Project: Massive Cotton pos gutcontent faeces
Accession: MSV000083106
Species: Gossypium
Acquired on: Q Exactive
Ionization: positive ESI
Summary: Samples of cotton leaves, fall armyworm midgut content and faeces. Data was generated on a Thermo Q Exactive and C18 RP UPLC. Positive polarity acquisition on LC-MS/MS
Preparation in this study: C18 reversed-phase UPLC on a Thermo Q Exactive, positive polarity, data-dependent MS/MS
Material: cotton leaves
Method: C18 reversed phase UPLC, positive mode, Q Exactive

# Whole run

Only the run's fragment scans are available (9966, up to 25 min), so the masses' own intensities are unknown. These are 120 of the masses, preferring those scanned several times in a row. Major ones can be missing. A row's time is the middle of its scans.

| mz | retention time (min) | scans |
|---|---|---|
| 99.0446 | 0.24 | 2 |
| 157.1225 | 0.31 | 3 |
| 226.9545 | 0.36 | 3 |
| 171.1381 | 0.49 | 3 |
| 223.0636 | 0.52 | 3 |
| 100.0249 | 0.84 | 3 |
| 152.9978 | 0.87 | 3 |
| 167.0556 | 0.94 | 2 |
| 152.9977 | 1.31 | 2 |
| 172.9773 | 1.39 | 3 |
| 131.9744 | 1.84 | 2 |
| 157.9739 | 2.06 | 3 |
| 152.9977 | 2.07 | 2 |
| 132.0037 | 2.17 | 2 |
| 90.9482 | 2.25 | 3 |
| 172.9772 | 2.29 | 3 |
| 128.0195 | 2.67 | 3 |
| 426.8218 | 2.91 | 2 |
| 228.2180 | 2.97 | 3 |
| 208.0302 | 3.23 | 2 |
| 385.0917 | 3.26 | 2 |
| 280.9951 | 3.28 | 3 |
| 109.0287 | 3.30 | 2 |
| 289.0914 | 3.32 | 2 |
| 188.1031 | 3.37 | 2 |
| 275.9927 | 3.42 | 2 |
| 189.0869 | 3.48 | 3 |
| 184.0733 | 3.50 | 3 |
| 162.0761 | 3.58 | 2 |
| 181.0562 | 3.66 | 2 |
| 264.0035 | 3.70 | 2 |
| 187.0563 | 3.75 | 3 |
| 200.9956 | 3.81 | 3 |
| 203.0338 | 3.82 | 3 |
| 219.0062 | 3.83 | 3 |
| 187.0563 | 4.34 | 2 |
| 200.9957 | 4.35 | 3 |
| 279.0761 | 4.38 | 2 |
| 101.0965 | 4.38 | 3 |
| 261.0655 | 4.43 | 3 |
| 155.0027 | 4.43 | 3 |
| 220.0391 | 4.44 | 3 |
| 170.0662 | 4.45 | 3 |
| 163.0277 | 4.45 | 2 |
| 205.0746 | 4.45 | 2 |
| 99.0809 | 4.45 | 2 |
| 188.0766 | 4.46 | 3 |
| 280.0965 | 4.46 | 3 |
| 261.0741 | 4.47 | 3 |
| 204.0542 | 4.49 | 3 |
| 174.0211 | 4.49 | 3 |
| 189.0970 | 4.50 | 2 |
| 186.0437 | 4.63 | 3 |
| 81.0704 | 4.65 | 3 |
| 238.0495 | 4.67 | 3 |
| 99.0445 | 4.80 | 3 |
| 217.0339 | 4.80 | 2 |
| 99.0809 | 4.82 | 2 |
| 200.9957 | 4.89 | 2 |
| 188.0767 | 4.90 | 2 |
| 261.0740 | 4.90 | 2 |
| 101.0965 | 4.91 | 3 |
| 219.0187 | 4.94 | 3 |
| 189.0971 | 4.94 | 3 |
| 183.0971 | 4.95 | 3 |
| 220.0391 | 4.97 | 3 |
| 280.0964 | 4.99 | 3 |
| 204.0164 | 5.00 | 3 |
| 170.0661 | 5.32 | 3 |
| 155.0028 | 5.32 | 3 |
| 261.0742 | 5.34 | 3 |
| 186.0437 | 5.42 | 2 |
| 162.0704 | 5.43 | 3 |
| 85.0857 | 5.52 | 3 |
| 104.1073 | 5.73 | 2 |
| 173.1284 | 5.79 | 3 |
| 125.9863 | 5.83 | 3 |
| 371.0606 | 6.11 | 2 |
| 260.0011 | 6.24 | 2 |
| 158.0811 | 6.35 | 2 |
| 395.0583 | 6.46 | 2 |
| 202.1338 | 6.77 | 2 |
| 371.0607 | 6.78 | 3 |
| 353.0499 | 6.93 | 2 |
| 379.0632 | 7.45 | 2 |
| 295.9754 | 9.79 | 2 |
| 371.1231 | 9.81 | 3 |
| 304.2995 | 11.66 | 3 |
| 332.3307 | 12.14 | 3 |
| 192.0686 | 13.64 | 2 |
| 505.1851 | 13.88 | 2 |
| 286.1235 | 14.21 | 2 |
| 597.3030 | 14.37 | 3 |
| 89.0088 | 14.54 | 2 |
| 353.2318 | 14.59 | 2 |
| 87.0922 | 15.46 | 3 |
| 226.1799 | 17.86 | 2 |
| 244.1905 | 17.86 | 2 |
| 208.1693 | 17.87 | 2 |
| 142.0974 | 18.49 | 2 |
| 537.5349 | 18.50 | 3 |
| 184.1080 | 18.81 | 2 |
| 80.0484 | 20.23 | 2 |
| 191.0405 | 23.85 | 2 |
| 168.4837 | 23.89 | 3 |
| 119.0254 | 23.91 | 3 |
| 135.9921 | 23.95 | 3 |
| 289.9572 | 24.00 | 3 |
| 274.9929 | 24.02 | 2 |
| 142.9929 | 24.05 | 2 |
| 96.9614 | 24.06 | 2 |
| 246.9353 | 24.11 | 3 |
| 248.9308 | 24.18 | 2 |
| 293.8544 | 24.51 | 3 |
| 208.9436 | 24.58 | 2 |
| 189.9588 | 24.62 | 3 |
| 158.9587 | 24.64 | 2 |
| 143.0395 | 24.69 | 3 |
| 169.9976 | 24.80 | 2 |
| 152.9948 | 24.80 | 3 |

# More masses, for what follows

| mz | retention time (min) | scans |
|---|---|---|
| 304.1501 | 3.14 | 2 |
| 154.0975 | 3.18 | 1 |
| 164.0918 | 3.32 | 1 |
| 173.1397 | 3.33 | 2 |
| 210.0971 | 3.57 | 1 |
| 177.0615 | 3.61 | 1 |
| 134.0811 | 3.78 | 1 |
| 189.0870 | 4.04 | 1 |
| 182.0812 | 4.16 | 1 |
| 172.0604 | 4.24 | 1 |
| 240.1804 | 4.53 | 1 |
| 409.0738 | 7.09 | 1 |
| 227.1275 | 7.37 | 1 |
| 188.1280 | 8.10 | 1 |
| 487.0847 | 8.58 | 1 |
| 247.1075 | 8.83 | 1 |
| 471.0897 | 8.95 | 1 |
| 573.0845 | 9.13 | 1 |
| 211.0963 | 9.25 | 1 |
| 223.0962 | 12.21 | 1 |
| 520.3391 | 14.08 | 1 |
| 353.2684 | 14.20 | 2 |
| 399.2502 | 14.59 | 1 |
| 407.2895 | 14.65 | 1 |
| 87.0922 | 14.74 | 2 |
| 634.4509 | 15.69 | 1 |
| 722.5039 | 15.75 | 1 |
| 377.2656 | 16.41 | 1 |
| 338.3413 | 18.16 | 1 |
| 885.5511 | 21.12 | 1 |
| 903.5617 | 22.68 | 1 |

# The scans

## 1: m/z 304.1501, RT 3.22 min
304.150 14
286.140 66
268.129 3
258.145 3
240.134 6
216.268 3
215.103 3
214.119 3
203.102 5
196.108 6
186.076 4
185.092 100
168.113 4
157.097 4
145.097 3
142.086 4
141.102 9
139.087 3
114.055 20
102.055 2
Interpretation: Likely Nicotianamine, NC(CCNC(CCN1CCC1C(=O)O)C(=O)O)C(=O)O (C12H21N3O6, [M+H]+). Estimated probability 0.76. Likely class: Carboxylic acids and derivatives.
Peaks:
304.150 = precursor
286.140 = C12H20N3O5+
240.134 = C11H18N3O3+
203.102 = C8H15N2O4+
196.108 = C9H14N3O2+
186.076 = C8H12NO4+ (piece *C(CCN1CCC1C(=O)O)C(=O)O)
185.092 = C8H13N2O3+
142.086 = C7H12NO2+
141.102 = C7H13N2O+
114.055 = C5H8NO2+ (piece *CN1CCC1C(=O)O)
Ranked candidates for C12H21N3O6 [M+H]+:
Nicotianamine, NC(CCNC(CCN1CCC1C(=O)O)C(=O)O)C(=O)O 0.76
none of these 0.24

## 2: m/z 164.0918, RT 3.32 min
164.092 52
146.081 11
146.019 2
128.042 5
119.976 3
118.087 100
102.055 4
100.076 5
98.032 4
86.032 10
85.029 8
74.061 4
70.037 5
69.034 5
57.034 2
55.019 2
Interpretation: Tentative: Bicine (C6H13NO4, [M+H]+), O=C(O)CN(CCO)CCO, or a close isomer. (Organic acids and derivatives > Carboxylic acids and derivatives).
Peaks:
164.092 = precursor
146.081 = C6H12NO3+
118.087 = C5H12NO2+
102.055 = C4H8NO2+
100.076 = C5H10NO+
74.061 = C3H8NO+

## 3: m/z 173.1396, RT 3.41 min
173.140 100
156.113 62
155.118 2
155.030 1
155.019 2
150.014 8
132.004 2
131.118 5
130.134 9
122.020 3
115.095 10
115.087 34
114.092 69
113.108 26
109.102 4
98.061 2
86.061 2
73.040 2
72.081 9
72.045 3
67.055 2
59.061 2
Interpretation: [M+H]+ of C7H16N4O. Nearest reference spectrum Acetylagmatine, CC(=O)NCCCCN=C(N)N; the fit is partial, so an isomer is as likely.
Peaks:
173.140 = precursor
156.113 = C7H14N3O+
131.118 = C6H15N2O+
115.087 = C5H11N2O+
114.092 = C6H12NO+
113.108 = C6H13N2+

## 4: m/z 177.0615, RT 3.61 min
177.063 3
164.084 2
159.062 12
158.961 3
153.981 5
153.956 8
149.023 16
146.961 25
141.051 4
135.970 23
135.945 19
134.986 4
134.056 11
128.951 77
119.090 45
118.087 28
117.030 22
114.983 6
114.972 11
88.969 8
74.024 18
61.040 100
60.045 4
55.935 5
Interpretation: Tentatively Allantoic acid, NC(=O)NC(NC(N)=O)C(=O)O (C4H8N4O4, [M+H]+). Some main peaks are unassigned, so the spectrum may be mixed.

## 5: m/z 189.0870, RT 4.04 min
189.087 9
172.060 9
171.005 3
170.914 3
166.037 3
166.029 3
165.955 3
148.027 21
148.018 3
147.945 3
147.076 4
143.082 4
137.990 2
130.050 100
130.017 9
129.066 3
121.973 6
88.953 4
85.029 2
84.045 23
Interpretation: Tentatively Aceglutamide, CC(=O)NC(CCC(N)=O)C(=O)O or a related isomer (C7H12N2O4, [M+H]+). Estimated probability 0.50. Likely class: Carboxylic acids and derivatives. A better scan would help confirm this.
Peaks:
189.087 = precursor
172.060 = C7H10NO4+
147.076 = C5H11N2O3+
143.082 = C6H11N2O2+
130.050 = C5H8NO3+
84.045 = C4H6NO+
Ranked candidates for C7H12N2O4 [M+H]+:
Aceglutamide, CC(=O)NC(CCC(N)=O)C(=O)O 0.32
none of these 0.68

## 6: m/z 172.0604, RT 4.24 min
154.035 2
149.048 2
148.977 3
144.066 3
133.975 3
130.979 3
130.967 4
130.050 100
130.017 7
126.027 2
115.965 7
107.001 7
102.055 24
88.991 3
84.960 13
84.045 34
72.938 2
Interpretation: Tentatively N-acetyl-dl-glutamic acid, CC(=O)NC(CCC(=O)O)C(=O)O (C7H11NO5, [M+H-H2O]+). Estimated probability 0.62. Likely class: Carboxylic acids and derivatives. A better scan would help confirm this.
Peaks:
130.050 = C5H8NO3+
102.055 = C4H8NO2+
84.045 = C4H6NO+
Ranked candidates for C7H11NO5 [M+H-H2O]+:
N-acetyl-dl-glutamic acid, CC(=O)NC(CCC(=O)O)C(=O)O 0.62
none of these 0.38

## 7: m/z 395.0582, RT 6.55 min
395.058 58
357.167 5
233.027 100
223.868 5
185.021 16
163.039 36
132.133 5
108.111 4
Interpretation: Tentatively 2-O-caffeoylglucaric acid, O=C(C=Cc1ccc(O)c(O)c1)OC(C(=O)O)C(O)C(O)C(O)C(=O)O (C15H16O11, [M+Na]+). Estimated probability 0.59. Likely class: Organooxygen compounds.
Peaks:
395.058 = precursor
233.027 = C6H10NaO8+
185.021 = C9H6NaO3+
163.039 = C9H7O3+
Ranked candidates for C15H16O11 [M+Na]+:
2-O-caffeoylglucaric acid, O=C(C=Cc1ccc(O)c(O)c1)OC(C(=O)O)C(O)C(O)C(O)C(=O)O 0.59
O=C(C=Cc1ccc(O)c(O)c1)OC(=O)C(O)C(O)C(O)C(O)C(=O)O 0.04
none of these 0.37

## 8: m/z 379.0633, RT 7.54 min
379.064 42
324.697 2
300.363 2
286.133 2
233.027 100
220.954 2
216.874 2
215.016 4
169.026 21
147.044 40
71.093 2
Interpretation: Tentatively Coumaroyl + C6H9O8, O=C(C=Cc1ccc(O)cc1)OC(C(=O)O)C(O)C(O)C(O)C(=O)O (C15H16O10, [M+Na]+). Estimated probability 0.66.
Peaks:
379.064 = precursor
233.027 = C6H10NaO8+
169.026 = C9H6NaO2+
147.044 = C9H7O2+
Ranked candidates for C15H16O10 [M+Na]+:
Coumaroyl + C6H9O8, O=C(C=Cc1ccc(O)cc1)OC(C(=O)O)C(O)C(O)C(O)C(=O)O 0.66
none of these 0.34

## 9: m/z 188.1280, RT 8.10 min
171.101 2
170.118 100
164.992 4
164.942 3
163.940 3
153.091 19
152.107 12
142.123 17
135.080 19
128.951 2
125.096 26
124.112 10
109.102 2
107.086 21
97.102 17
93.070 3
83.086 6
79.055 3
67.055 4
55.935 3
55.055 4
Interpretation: Tentatively 9-amino-9-oxononanoic acid, NC(=O)CCCCCCCC(=O)O (C9H17NO3, [M+H]+). Estimated probability 0.52. Likely class: Fatty Acyls.
Peaks:
170.118 = C9H16NO2+
153.091 = C9H13O2+
152.107 = C9H14NO+
142.123 = C8H16NO+
135.080 = C9H11O+
125.096 = C8H13O+
124.112 = C8H14N+
107.086 = C8H11+
97.102 = C7H13+
83.086 = C6H11+
55.055 = C4H7+
Ranked candidates for C9H17NO3 [M+H]+:
9-amino-9-oxononanoic acid, NC(=O)CCCCCCCC(=O)O 0.52
8-amino-7-oxononanoic acid, CC(N)C(=O)CCCCCC(=O)O 0.07
8-amino-2-methyl-8-oxooctanoic acid, CC(CCCCCC(N)=O)C(=O)O 0.05
none of these 0.36

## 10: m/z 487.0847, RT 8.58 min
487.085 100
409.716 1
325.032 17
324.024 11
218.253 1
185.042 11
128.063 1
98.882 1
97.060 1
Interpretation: Tentatively Hyperoside, O=c1c(OC2OC(CO)C(O)C(O)C2O)c(-c2ccc(O)c(O)c2)oc2cc(O)cc(O)c12 or a related isomer (C21H20O12, [M+Na]+). Estimated probability 0.64. Likely class: Flavonoids.
Peaks:
487.085 = precursor
325.032 = C15H10NaO7+
324.024 = C15H9NaO7+•
185.042 = C6H10NaO5+

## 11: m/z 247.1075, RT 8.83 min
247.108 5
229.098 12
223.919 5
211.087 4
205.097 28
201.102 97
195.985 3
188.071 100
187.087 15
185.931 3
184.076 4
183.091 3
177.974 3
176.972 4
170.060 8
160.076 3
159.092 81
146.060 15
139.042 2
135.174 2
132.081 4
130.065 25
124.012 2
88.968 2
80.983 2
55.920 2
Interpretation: Neutral formula C13H14N2O3 ([M+H]+); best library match N-Acetyltryptophan, SMILES CC(O)=NC(Cc1c[nH]c2ccccc12)C(=O)O. (Carboxylic acids and derivatives).
Peaks:
247.108 = precursor
229.098 = C13H13N2O2+
211.087 = C13H11N2O+
205.097 = C11H13N2O2+
201.102 = C12H13N2O+
188.071 = C11H10NO2+ (piece *C(Cc1c[nH]c2ccccc12)C(=O)O)
187.087 = C11H11N2O+
184.076 = C12H10NO+
183.091 = C12H11N2+
170.060 = C11H8NO+
160.076 = C10H10NO+
159.092 = C10H11N2+ tryptophan immonium
146.060 = C9H8NO+
132.081 = C9H10N+ (piece *Cc1c[nH]c2ccccc12)
130.065 = C9H8N+ indolylmethyl (quinolinium)

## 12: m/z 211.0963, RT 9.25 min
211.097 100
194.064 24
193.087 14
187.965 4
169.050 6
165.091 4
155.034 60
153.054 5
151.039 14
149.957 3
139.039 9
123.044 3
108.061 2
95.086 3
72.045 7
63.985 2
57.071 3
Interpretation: Tentatively phlorisovalerophenone, CC(C)CC(=O)c1c(O)cc(O)cc1O (C11H14O4, [M+H]+). Estimated probability 0.62. Likely class: Organooxygen compounds.
Peaks:
211.097 = precursor
193.087 = C11H13O3+
169.050 = C8H9O4+
165.091 = C10H13O2+
155.034 = C7H7O4+
153.054 = C8H9O3+
151.039 = C8H7O3+
139.039 = C7H7O3+
123.044 = C7H7O2+
95.086 = C7H11+
57.071 = C4H9+
Ranked candidates for C11H14O4 [M+H]+:
phlorisovalerophenone, CC(C)CC(=O)c1c(O)cc(O)cc1O 0.62
3-methyl-1-(2,4,6-trihydroxyphenyl)butan-2-one, CC(C)C(=O)Cc1c(O)cc(O)cc1O 0.10
2-methylbutanoyl phloroglucinol, CCC(C)C(=O)c1c(O)cc(O)cc1O 0.04
none of these 0.24

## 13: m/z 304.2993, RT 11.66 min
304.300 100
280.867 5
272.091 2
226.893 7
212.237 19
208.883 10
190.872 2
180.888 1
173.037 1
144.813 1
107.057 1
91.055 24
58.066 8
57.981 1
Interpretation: [M]+ of C21H38N: Benzododecinium, CCCCCCCCCCCC[N+](C)(C)Cc1ccccc1, or an isomer much like it. Estimated probability 0.99. Likely class: Benzene and substituted derivatives.
Peaks:
304.300 = precursor
212.237 = C14H30N+
91.055 = C7H7+
58.066 = C3H8N+

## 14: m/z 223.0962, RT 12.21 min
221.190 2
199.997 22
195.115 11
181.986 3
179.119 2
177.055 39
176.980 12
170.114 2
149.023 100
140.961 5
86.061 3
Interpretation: [M+H]+ of C12H14O4: Diethyl phthalate, CCOC(=O)c1ccccc1C(=O)OCC, or an isomer much like it. Estimated probability 0.96. Likely class: Benzene and substituted derivatives.
Peaks:
177.055 = C10H9O3+
149.023 = C8H5O3+
Ranked candidates for C12H14O4 [M+H]+:
Diethyl phthalate, CCOC(=O)c1ccccc1C(=O)OCC 0.47
none of these 0.53

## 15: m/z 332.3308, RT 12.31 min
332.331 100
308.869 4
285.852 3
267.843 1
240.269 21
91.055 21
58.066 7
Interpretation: [M]+ of C23H42N: Benzyl-dimethyl-tetradecylammonium, CCCCCCCCCCCCCC[N+](C)(C)Cc1ccccc1, or an isomer much like it. Estimated probability 0.95. Likely class: Benzene and substituted derivatives.
Peaks:
332.331 = precursor
240.269 = C16H34N+
91.055 = C7H7+
58.066 = C3H8N+

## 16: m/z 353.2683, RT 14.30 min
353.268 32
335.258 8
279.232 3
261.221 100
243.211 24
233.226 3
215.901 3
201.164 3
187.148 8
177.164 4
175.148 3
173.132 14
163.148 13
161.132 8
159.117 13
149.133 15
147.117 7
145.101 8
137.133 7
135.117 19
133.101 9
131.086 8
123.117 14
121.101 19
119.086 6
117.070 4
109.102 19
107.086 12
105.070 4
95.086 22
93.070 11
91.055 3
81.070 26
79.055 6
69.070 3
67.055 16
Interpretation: [M+H]+ of MG 18:3, C21H36O4. Estimated probability 0.93.
Peaks:
353.268 = precursor
335.258 = C21H35O3+
261.221 = C18H29O+
243.211 = C18H27+
187.148 = C14H19+
173.132 = C13H17+
163.148 = C12H19+
161.132 = C12H17+
159.117 = C12H15+
149.133 = C11H17+
147.117 = C11H15+
145.101 = C11H13+
137.133 = C10H17+
135.117 = C10H15+
133.101 = C10H13+
131.086 = C10H11+
123.117 = C9H15+
121.101 = C9H13+
119.086 = C9H11+
117.070 = C9H9+
109.102 = C8H13+
107.086 = C8H11+
105.070 = C8H9+
95.086 = C7H11+
93.070 = C7H9+
81.070 = C6H9+
79.055 = C6H7+
67.055 = C5H7+

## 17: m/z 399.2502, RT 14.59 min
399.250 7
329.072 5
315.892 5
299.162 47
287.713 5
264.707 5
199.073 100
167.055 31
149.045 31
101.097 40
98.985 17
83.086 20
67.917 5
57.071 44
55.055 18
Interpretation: Tri(butoxyethyl)phosphate, CCCCOCCOP(=O)(OCCOCCCC)OCCOCCCC; C18H39O7P, [M+H]+. No standard was run. Estimated probability 0.93. Likely class: Organic phosphoric acids and derivatives.
Peaks:
399.250 = precursor
299.162 = C12H28O6P+ (piece *OP(=O)(OCCOCCCC)OCCOCCCC)
199.073 = C6H16O5P+
101.097 = C6H13O+ (piece *CCOCCCC)
98.985 = H4O4P+
83.086 = C6H11+
57.071 = C4H9+ (piece *CCCC)
55.055 = C4H7+
Ranked candidates for C18H39O7P [M+H]+:
Tri(butoxyethyl)phosphate, CCCCOCCOP(=O)(OCCOCCCC)OCCOCCCC 0.93
none of these 0.07

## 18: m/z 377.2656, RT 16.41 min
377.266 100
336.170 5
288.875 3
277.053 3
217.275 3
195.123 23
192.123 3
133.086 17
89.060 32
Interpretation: Tentatively the lipid MG 18:2 (C21H38O4, [M+Na]+). This ion alone may not settle the call. Estimated probability 0.67.

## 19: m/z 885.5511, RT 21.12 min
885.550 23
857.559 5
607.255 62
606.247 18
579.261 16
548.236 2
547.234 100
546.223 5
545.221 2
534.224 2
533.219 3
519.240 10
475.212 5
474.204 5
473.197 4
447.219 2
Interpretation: Tentatively Pheophytin-b, C=Cc1c(C)c2cc3nc(c4c5[nH]c(cc6nc(cc1[nH]2)C(C=O)=C6CC)c(C)c5C(=O)C4C(=O)OC)C(CCC(=O)OCC=C(C)CCCC(C)CCCC(C)CCCC(C)C)C3C or a related isomer (C55H72N4O6, [M+H]+). Estimated probability 0.51. Likely class: Tetrapyrroles and derivatives.
Peaks:
885.550 = precursor
857.559 = C54H73N4O5+
607.255 = C35H35N4O6+
606.247 = C35H34N4O6+•
579.261 = C34H35N4O5+
547.234 = C33H31N4O4+
519.240 = C32H31N4O3+
475.212 = C29H31O6+
474.204 = C27H28N3O5+
Ranked candidates for C55H72N4O6 [M+H]+:
Pheophytin-b, C=Cc1c(C)c2cc3nc(c4c5[nH]c(cc6nc(cc1[nH]2)C(C=O)=C6CC)c(C)c5C(=O)C4C(=O)OC)C(CCC(=O)OCC=C(C)CCCC(C)CCCC(C)CCCC(C)C)C3C 0.39
none of these 0.61

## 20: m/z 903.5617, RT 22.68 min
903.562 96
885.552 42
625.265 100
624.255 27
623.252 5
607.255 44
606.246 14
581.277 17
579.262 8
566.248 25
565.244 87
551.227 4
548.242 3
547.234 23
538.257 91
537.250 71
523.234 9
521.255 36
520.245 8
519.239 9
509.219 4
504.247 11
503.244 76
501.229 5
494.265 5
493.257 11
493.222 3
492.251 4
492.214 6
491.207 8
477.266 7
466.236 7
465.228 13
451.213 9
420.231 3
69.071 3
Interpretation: Tentatively C=Cc1c(C)c2cc3nc(c4c5nc(cc6[nH]c(cc1[nH]2)c(C)c6CC)C(C)=C5C(=O)OC4(O)C(=O)OC)C(CCC(=O)OCC=C(C)CCCC(C)CCCC(C)CCCC(C)C)C3C or a related isomer (C55H74N4O7, [M+H]+). Estimated probability 0.61. Likely class: Tetrapyrroles and derivatives.
Peaks:
903.562 = precursor
885.552 = C55H73N4O6+
625.265 = C35H37N4O7+
623.252 = C35H35N4O7+
607.255 = C35H35N4O6+
581.277 = C34H37N4O5+
579.262 = C34H35N4O5+
565.244 = C33H33N4O5+
538.257 = C29H36N3O7+
537.250 = C32H33N4O4+
520.245 = C29H34N3O6+
509.219 = C30H29N4O4+
494.265 = C28H36N3O5+
493.257 = C28H35N3O5+•
492.251 = C28H34N3O5+
492.214 = C27H30N3O6+
466.236 = C26H32N3O5+
465.228 = C28H33O6+

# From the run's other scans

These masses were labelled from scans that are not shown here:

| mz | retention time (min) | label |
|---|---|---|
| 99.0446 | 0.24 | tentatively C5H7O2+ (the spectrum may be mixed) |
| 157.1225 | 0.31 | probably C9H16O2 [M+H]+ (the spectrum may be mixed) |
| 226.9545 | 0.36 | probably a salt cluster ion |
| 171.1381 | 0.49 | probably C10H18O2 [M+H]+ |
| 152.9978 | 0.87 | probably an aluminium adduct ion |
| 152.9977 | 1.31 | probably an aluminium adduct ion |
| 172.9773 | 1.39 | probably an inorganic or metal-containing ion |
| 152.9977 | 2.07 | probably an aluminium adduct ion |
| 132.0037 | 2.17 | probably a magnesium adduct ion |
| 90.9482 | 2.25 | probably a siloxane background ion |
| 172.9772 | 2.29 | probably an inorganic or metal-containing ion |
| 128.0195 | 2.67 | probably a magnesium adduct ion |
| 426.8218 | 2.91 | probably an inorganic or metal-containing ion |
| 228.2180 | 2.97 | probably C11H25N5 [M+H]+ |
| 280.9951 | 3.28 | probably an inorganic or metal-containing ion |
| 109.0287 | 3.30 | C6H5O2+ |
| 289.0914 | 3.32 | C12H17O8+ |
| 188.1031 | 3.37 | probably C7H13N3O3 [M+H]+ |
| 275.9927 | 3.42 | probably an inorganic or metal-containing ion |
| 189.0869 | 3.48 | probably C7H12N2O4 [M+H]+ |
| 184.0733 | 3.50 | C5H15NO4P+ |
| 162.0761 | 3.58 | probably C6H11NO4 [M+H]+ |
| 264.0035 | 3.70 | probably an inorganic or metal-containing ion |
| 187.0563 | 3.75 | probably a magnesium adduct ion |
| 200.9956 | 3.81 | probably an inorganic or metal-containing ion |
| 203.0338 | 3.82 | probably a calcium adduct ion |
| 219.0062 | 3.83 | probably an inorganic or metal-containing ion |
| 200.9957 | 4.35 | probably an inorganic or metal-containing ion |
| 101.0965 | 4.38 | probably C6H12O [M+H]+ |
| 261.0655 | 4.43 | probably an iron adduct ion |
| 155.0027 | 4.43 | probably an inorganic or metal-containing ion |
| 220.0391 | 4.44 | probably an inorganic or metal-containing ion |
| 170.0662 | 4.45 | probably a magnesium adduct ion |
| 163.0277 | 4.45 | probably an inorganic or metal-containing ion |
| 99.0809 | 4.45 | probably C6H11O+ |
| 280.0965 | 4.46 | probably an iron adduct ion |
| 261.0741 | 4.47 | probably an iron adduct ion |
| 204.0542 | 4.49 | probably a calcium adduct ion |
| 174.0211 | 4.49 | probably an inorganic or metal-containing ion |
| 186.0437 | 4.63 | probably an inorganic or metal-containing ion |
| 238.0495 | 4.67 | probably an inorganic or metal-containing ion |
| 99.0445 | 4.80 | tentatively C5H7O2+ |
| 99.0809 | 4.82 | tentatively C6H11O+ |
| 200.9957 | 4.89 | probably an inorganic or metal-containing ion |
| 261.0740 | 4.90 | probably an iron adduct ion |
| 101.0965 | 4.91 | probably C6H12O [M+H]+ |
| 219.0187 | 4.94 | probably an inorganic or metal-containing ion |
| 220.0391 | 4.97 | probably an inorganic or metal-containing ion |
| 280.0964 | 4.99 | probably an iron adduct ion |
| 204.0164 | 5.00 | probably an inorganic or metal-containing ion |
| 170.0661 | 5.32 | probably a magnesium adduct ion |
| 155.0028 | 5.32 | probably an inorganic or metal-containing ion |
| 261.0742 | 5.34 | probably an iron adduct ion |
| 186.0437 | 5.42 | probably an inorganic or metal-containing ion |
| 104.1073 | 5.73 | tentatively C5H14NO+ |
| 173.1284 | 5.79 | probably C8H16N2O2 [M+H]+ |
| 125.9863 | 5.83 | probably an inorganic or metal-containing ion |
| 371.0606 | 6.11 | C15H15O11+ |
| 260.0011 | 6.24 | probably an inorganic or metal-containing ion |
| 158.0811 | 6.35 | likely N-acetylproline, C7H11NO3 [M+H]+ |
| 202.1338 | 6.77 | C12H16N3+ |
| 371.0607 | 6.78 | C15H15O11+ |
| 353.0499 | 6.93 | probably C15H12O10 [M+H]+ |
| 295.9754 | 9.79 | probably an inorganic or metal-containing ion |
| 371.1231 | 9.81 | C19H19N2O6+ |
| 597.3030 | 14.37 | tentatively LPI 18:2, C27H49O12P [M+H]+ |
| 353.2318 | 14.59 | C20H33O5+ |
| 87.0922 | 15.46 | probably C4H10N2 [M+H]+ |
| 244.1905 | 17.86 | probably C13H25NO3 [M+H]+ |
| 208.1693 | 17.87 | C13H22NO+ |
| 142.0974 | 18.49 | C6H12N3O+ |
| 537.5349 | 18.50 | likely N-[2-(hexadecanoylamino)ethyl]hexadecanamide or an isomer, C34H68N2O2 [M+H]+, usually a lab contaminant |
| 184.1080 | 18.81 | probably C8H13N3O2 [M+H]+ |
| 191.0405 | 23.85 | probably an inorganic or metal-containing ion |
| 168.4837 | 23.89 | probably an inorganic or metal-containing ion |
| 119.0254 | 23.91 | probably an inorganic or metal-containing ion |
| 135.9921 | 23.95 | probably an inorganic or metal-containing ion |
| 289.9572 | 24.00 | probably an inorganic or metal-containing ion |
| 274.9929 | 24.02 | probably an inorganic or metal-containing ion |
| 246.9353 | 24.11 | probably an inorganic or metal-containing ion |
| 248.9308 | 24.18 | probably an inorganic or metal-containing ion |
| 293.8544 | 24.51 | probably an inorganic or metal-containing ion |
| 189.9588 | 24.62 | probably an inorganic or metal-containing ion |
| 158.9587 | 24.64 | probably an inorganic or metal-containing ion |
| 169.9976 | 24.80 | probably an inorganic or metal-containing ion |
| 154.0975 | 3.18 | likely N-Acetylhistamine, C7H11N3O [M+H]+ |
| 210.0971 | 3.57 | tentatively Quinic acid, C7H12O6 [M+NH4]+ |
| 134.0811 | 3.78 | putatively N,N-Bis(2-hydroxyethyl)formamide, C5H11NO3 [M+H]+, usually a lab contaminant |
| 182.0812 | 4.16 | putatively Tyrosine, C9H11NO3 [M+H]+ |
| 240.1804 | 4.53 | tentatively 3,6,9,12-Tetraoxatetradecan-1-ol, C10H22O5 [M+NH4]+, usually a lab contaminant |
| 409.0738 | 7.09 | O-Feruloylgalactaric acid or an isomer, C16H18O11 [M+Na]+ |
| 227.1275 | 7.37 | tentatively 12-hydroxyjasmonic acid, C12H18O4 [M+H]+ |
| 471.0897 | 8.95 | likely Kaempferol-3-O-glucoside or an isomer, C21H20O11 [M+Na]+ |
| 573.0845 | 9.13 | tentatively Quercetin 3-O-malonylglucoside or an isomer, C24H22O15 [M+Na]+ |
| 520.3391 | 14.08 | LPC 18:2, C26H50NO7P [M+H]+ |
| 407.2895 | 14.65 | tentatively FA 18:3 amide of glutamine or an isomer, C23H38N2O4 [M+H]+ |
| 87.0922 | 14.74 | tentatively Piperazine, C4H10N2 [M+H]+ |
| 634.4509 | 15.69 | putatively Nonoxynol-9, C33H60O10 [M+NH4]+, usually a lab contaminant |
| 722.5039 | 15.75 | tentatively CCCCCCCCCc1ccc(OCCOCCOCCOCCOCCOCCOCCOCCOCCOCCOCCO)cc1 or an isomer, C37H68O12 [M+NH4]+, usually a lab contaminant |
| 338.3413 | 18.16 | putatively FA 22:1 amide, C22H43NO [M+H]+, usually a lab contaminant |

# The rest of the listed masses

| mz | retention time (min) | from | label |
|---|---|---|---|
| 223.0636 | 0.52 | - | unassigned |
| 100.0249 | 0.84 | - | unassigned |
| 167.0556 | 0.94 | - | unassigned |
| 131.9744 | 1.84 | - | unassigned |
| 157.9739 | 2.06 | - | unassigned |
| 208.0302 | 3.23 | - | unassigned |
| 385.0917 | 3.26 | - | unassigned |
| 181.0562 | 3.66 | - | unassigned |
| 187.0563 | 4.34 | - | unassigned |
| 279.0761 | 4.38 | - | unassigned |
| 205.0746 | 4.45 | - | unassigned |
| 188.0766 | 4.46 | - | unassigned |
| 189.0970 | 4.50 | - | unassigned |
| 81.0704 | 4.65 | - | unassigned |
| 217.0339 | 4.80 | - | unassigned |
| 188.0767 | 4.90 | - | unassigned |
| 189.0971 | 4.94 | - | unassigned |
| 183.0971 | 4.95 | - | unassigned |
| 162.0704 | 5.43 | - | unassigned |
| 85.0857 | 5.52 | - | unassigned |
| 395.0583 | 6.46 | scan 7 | tentatively 2-O-caffeoylglucaric acid, C15H16O11 [M+Na]+ |
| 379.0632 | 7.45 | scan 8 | tentatively Coumaroyl + C6H9O8, C15H16O10 [M+Na]+ |
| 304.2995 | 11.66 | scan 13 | Benzododecinium or an isomer, C21H38N [M]+, usually a lab contaminant |
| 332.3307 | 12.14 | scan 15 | Benzyl-dimethyl-tetradecylammonium or an isomer, C23H42N [M]+, usually a lab contaminant |
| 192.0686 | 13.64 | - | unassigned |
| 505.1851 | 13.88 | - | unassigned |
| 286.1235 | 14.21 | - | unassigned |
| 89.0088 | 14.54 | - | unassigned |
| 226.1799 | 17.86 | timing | probably [M+H-H2O]+ of the molecule that gives 244.1905 (C13H25NO3) |
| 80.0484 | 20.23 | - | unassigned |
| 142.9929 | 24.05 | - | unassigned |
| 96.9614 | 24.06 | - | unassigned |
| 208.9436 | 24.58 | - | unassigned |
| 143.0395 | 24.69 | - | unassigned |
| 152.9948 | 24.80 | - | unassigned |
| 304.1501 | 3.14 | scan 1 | likely Nicotianamine, C12H21N3O6 [M+H]+ |
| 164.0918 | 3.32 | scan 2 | tentatively Bicine or an isomer, C6H13NO4 [M+H]+, usually a lab contaminant |
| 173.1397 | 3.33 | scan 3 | tentatively Acetylagmatine or an isomer, C7H16N4O [M+H]+ |
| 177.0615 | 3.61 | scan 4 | tentatively Allantoic acid, C4H8N4O4 [M+H]+ (the spectrum may be mixed) |
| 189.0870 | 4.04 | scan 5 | tentatively Aceglutamide or an isomer, C7H12N2O4 [M+H]+ |
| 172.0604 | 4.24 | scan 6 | tentatively N-acetyl-dl-glutamic acid, C7H11NO5 [M+H-H2O]+ |
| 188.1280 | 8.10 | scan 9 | tentatively 9-amino-9-oxononanoic acid, C9H17NO3 [M+H]+ |
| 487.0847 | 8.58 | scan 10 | tentatively Hyperoside or an isomer, C21H20O12 [M+Na]+ |
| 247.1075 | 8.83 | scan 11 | putatively N-Acetyltryptophan, C13H14N2O3 [M+H]+ |
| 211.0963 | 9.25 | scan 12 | tentatively phlorisovalerophenone, C11H14O4 [M+H]+ |
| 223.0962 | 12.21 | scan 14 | Diethyl phthalate or an isomer, C12H14O4 [M+H]+, usually a lab contaminant |
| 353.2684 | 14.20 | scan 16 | MG 18:3, C21H36O4 [M+H]+ |
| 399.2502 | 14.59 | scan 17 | Tri(butoxyethyl)phosphate, C18H39O7P [M+H]+, usually a lab contaminant |
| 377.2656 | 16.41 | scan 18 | tentatively MG 18:2, C21H38O4 [M+Na]+ |
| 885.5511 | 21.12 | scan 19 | tentatively Pheophytin-b or an isomer, C55H72N4O6 [M+H]+ |
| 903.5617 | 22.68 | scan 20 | tentatively C=Cc1c(C)c2cc3nc(c4c5nc(cc6[nH]c(cc1[nH]2)c(C)c6CC)C(C)=C5C(=O)OC4(O)C(=O)OC)C(CCC(=O)OCC=C(C)CCCC(C)CCCC(C)CCCC(C)C)C3C or an isomer, C55H74N4O7 [M+H]+ |

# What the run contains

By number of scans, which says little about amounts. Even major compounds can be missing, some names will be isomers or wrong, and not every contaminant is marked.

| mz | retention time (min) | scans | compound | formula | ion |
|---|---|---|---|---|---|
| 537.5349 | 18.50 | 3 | likely N-[2-(hexadecanoylamino)ethyl]hexadecanamide or an isomer, usually a lab contaminant | C34H68N2O2 | [M+H]+ |
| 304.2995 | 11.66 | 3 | Benzododecinium or an isomer, usually a lab contaminant | C21H38N | [M]+ |
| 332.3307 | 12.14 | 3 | Benzyl-dimethyl-tetradecylammonium or an isomer, usually a lab contaminant | C23H42N | [M]+ |
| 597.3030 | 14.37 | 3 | tentatively LPI 18:2 | C27H49O12P | [M+H]+ |
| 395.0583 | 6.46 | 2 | tentatively 2-O-caffeoylglucaric acid | C15H16O11 | [M+Na]+ |
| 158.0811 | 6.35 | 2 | likely N-acetylproline | C7H11NO3 | [M+H]+ |
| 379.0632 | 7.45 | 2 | tentatively Coumaroyl + C6H9O8 | C15H16O10 | [M+Na]+ |
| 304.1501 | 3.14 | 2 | likely Nicotianamine | C12H21N3O6 | [M+H]+ |
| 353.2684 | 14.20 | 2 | MG 18:3 | C21H36O4 | [M+H]+ |
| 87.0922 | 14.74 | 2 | tentatively Piperazine | C4H10N2 | [M+H]+ |
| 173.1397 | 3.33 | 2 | tentatively Acetylagmatine or an isomer | C7H16N4O | [M+H]+ |
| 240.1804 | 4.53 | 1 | tentatively 3,6,9,12-Tetraoxatetradecan-1-ol, usually a lab contaminant | C10H22O5 | [M+NH4]+ |
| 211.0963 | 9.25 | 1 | tentatively phlorisovalerophenone | C11H14O4 | [M+H]+ |
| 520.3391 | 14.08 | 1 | LPC 18:2 | C26H50NO7P | [M+H]+ |
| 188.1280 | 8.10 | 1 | tentatively 9-amino-9-oxononanoic acid | C9H17NO3 | [M+H]+ |
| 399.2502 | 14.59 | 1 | Tri(butoxyethyl)phosphate, usually a lab contaminant | C18H39O7P | [M+H]+ |
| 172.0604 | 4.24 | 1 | tentatively N-acetyl-dl-glutamic acid | C7H11NO5 | [M+H-H2O]+ |
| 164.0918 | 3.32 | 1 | tentatively Bicine or an isomer, usually a lab contaminant | C6H13NO4 | [M+H]+ |
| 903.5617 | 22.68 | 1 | tentatively C=Cc1c(C)c2cc3nc(c4c5nc(cc6[nH]c(cc1[nH]2)c(C)c6CC)C(C)=C5C(=O)OC4(O)C(=O)OC)C(CCC(=O)OCC=C(C)CCCC(C)CCCC(C)CCCC(C)C)C3C or an isomer | C55H74N4O7 | [M+H]+ |
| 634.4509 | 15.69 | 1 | putatively Nonoxynol-9, usually a lab contaminant | C33H60O10 | [M+NH4]+ |
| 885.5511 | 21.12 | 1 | tentatively Pheophytin-b or an isomer | C55H72N4O6 | [M+H]+ |
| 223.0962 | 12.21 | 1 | Diethyl phthalate or an isomer, usually a lab contaminant | C12H14O4 | [M+H]+ |
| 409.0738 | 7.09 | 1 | O-Feruloylgalactaric acid or an isomer | C16H18O11 | [M+Na]+ |
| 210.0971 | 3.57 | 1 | tentatively Quinic acid | C7H12O6 | [M+NH4]+ |
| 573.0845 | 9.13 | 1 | tentatively Quercetin 3-O-malonylglucoside or an isomer | C24H22O15 | [M+Na]+ |
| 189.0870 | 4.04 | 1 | tentatively Aceglutamide or an isomer | C7H12N2O4 | [M+H]+ |
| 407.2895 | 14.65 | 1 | tentatively FA 18:3 amide of glutamine or an isomer | C23H38N2O4 | [M+H]+ |
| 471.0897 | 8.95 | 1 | likely Kaempferol-3-O-glucoside or an isomer | C21H20O11 | [M+Na]+ |
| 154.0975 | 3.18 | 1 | likely N-Acetylhistamine | C7H11N3O | [M+H]+ |
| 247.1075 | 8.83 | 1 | putatively N-Acetyltryptophan | C13H14N2O3 | [M+H]+ |
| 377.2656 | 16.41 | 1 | tentatively MG 18:2 | C21H38O4 | [M+Na]+ |
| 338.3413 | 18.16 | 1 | putatively FA 22:1 amide, usually a lab contaminant | C22H43NO | [M+H]+ |
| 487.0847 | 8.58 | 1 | tentatively Hyperoside or an isomer | C21H20O12 | [M+Na]+ |
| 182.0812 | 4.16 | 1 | putatively Tyrosine | C9H11NO3 | [M+H]+ |
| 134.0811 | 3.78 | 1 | putatively N,N-Bis(2-hydroxyethyl)formamide, usually a lab contaminant | C5H11NO3 | [M+H]+ |
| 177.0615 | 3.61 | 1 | tentatively Allantoic acid (the spectrum may be mixed) | C4H8N4O4 | [M+H]+ |
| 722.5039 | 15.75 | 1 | tentatively CCCCCCCCCc1ccc(OCCOCCOCCOCCOCCOCCOCCOCCOCCOCCOCCO)cc1 or an isomer, usually a lab contaminant | C37H68O12 | [M+NH4]+ |
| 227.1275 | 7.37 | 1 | tentatively 12-hydroxyjasmonic acid | C12H18O4 | [M+H]+ |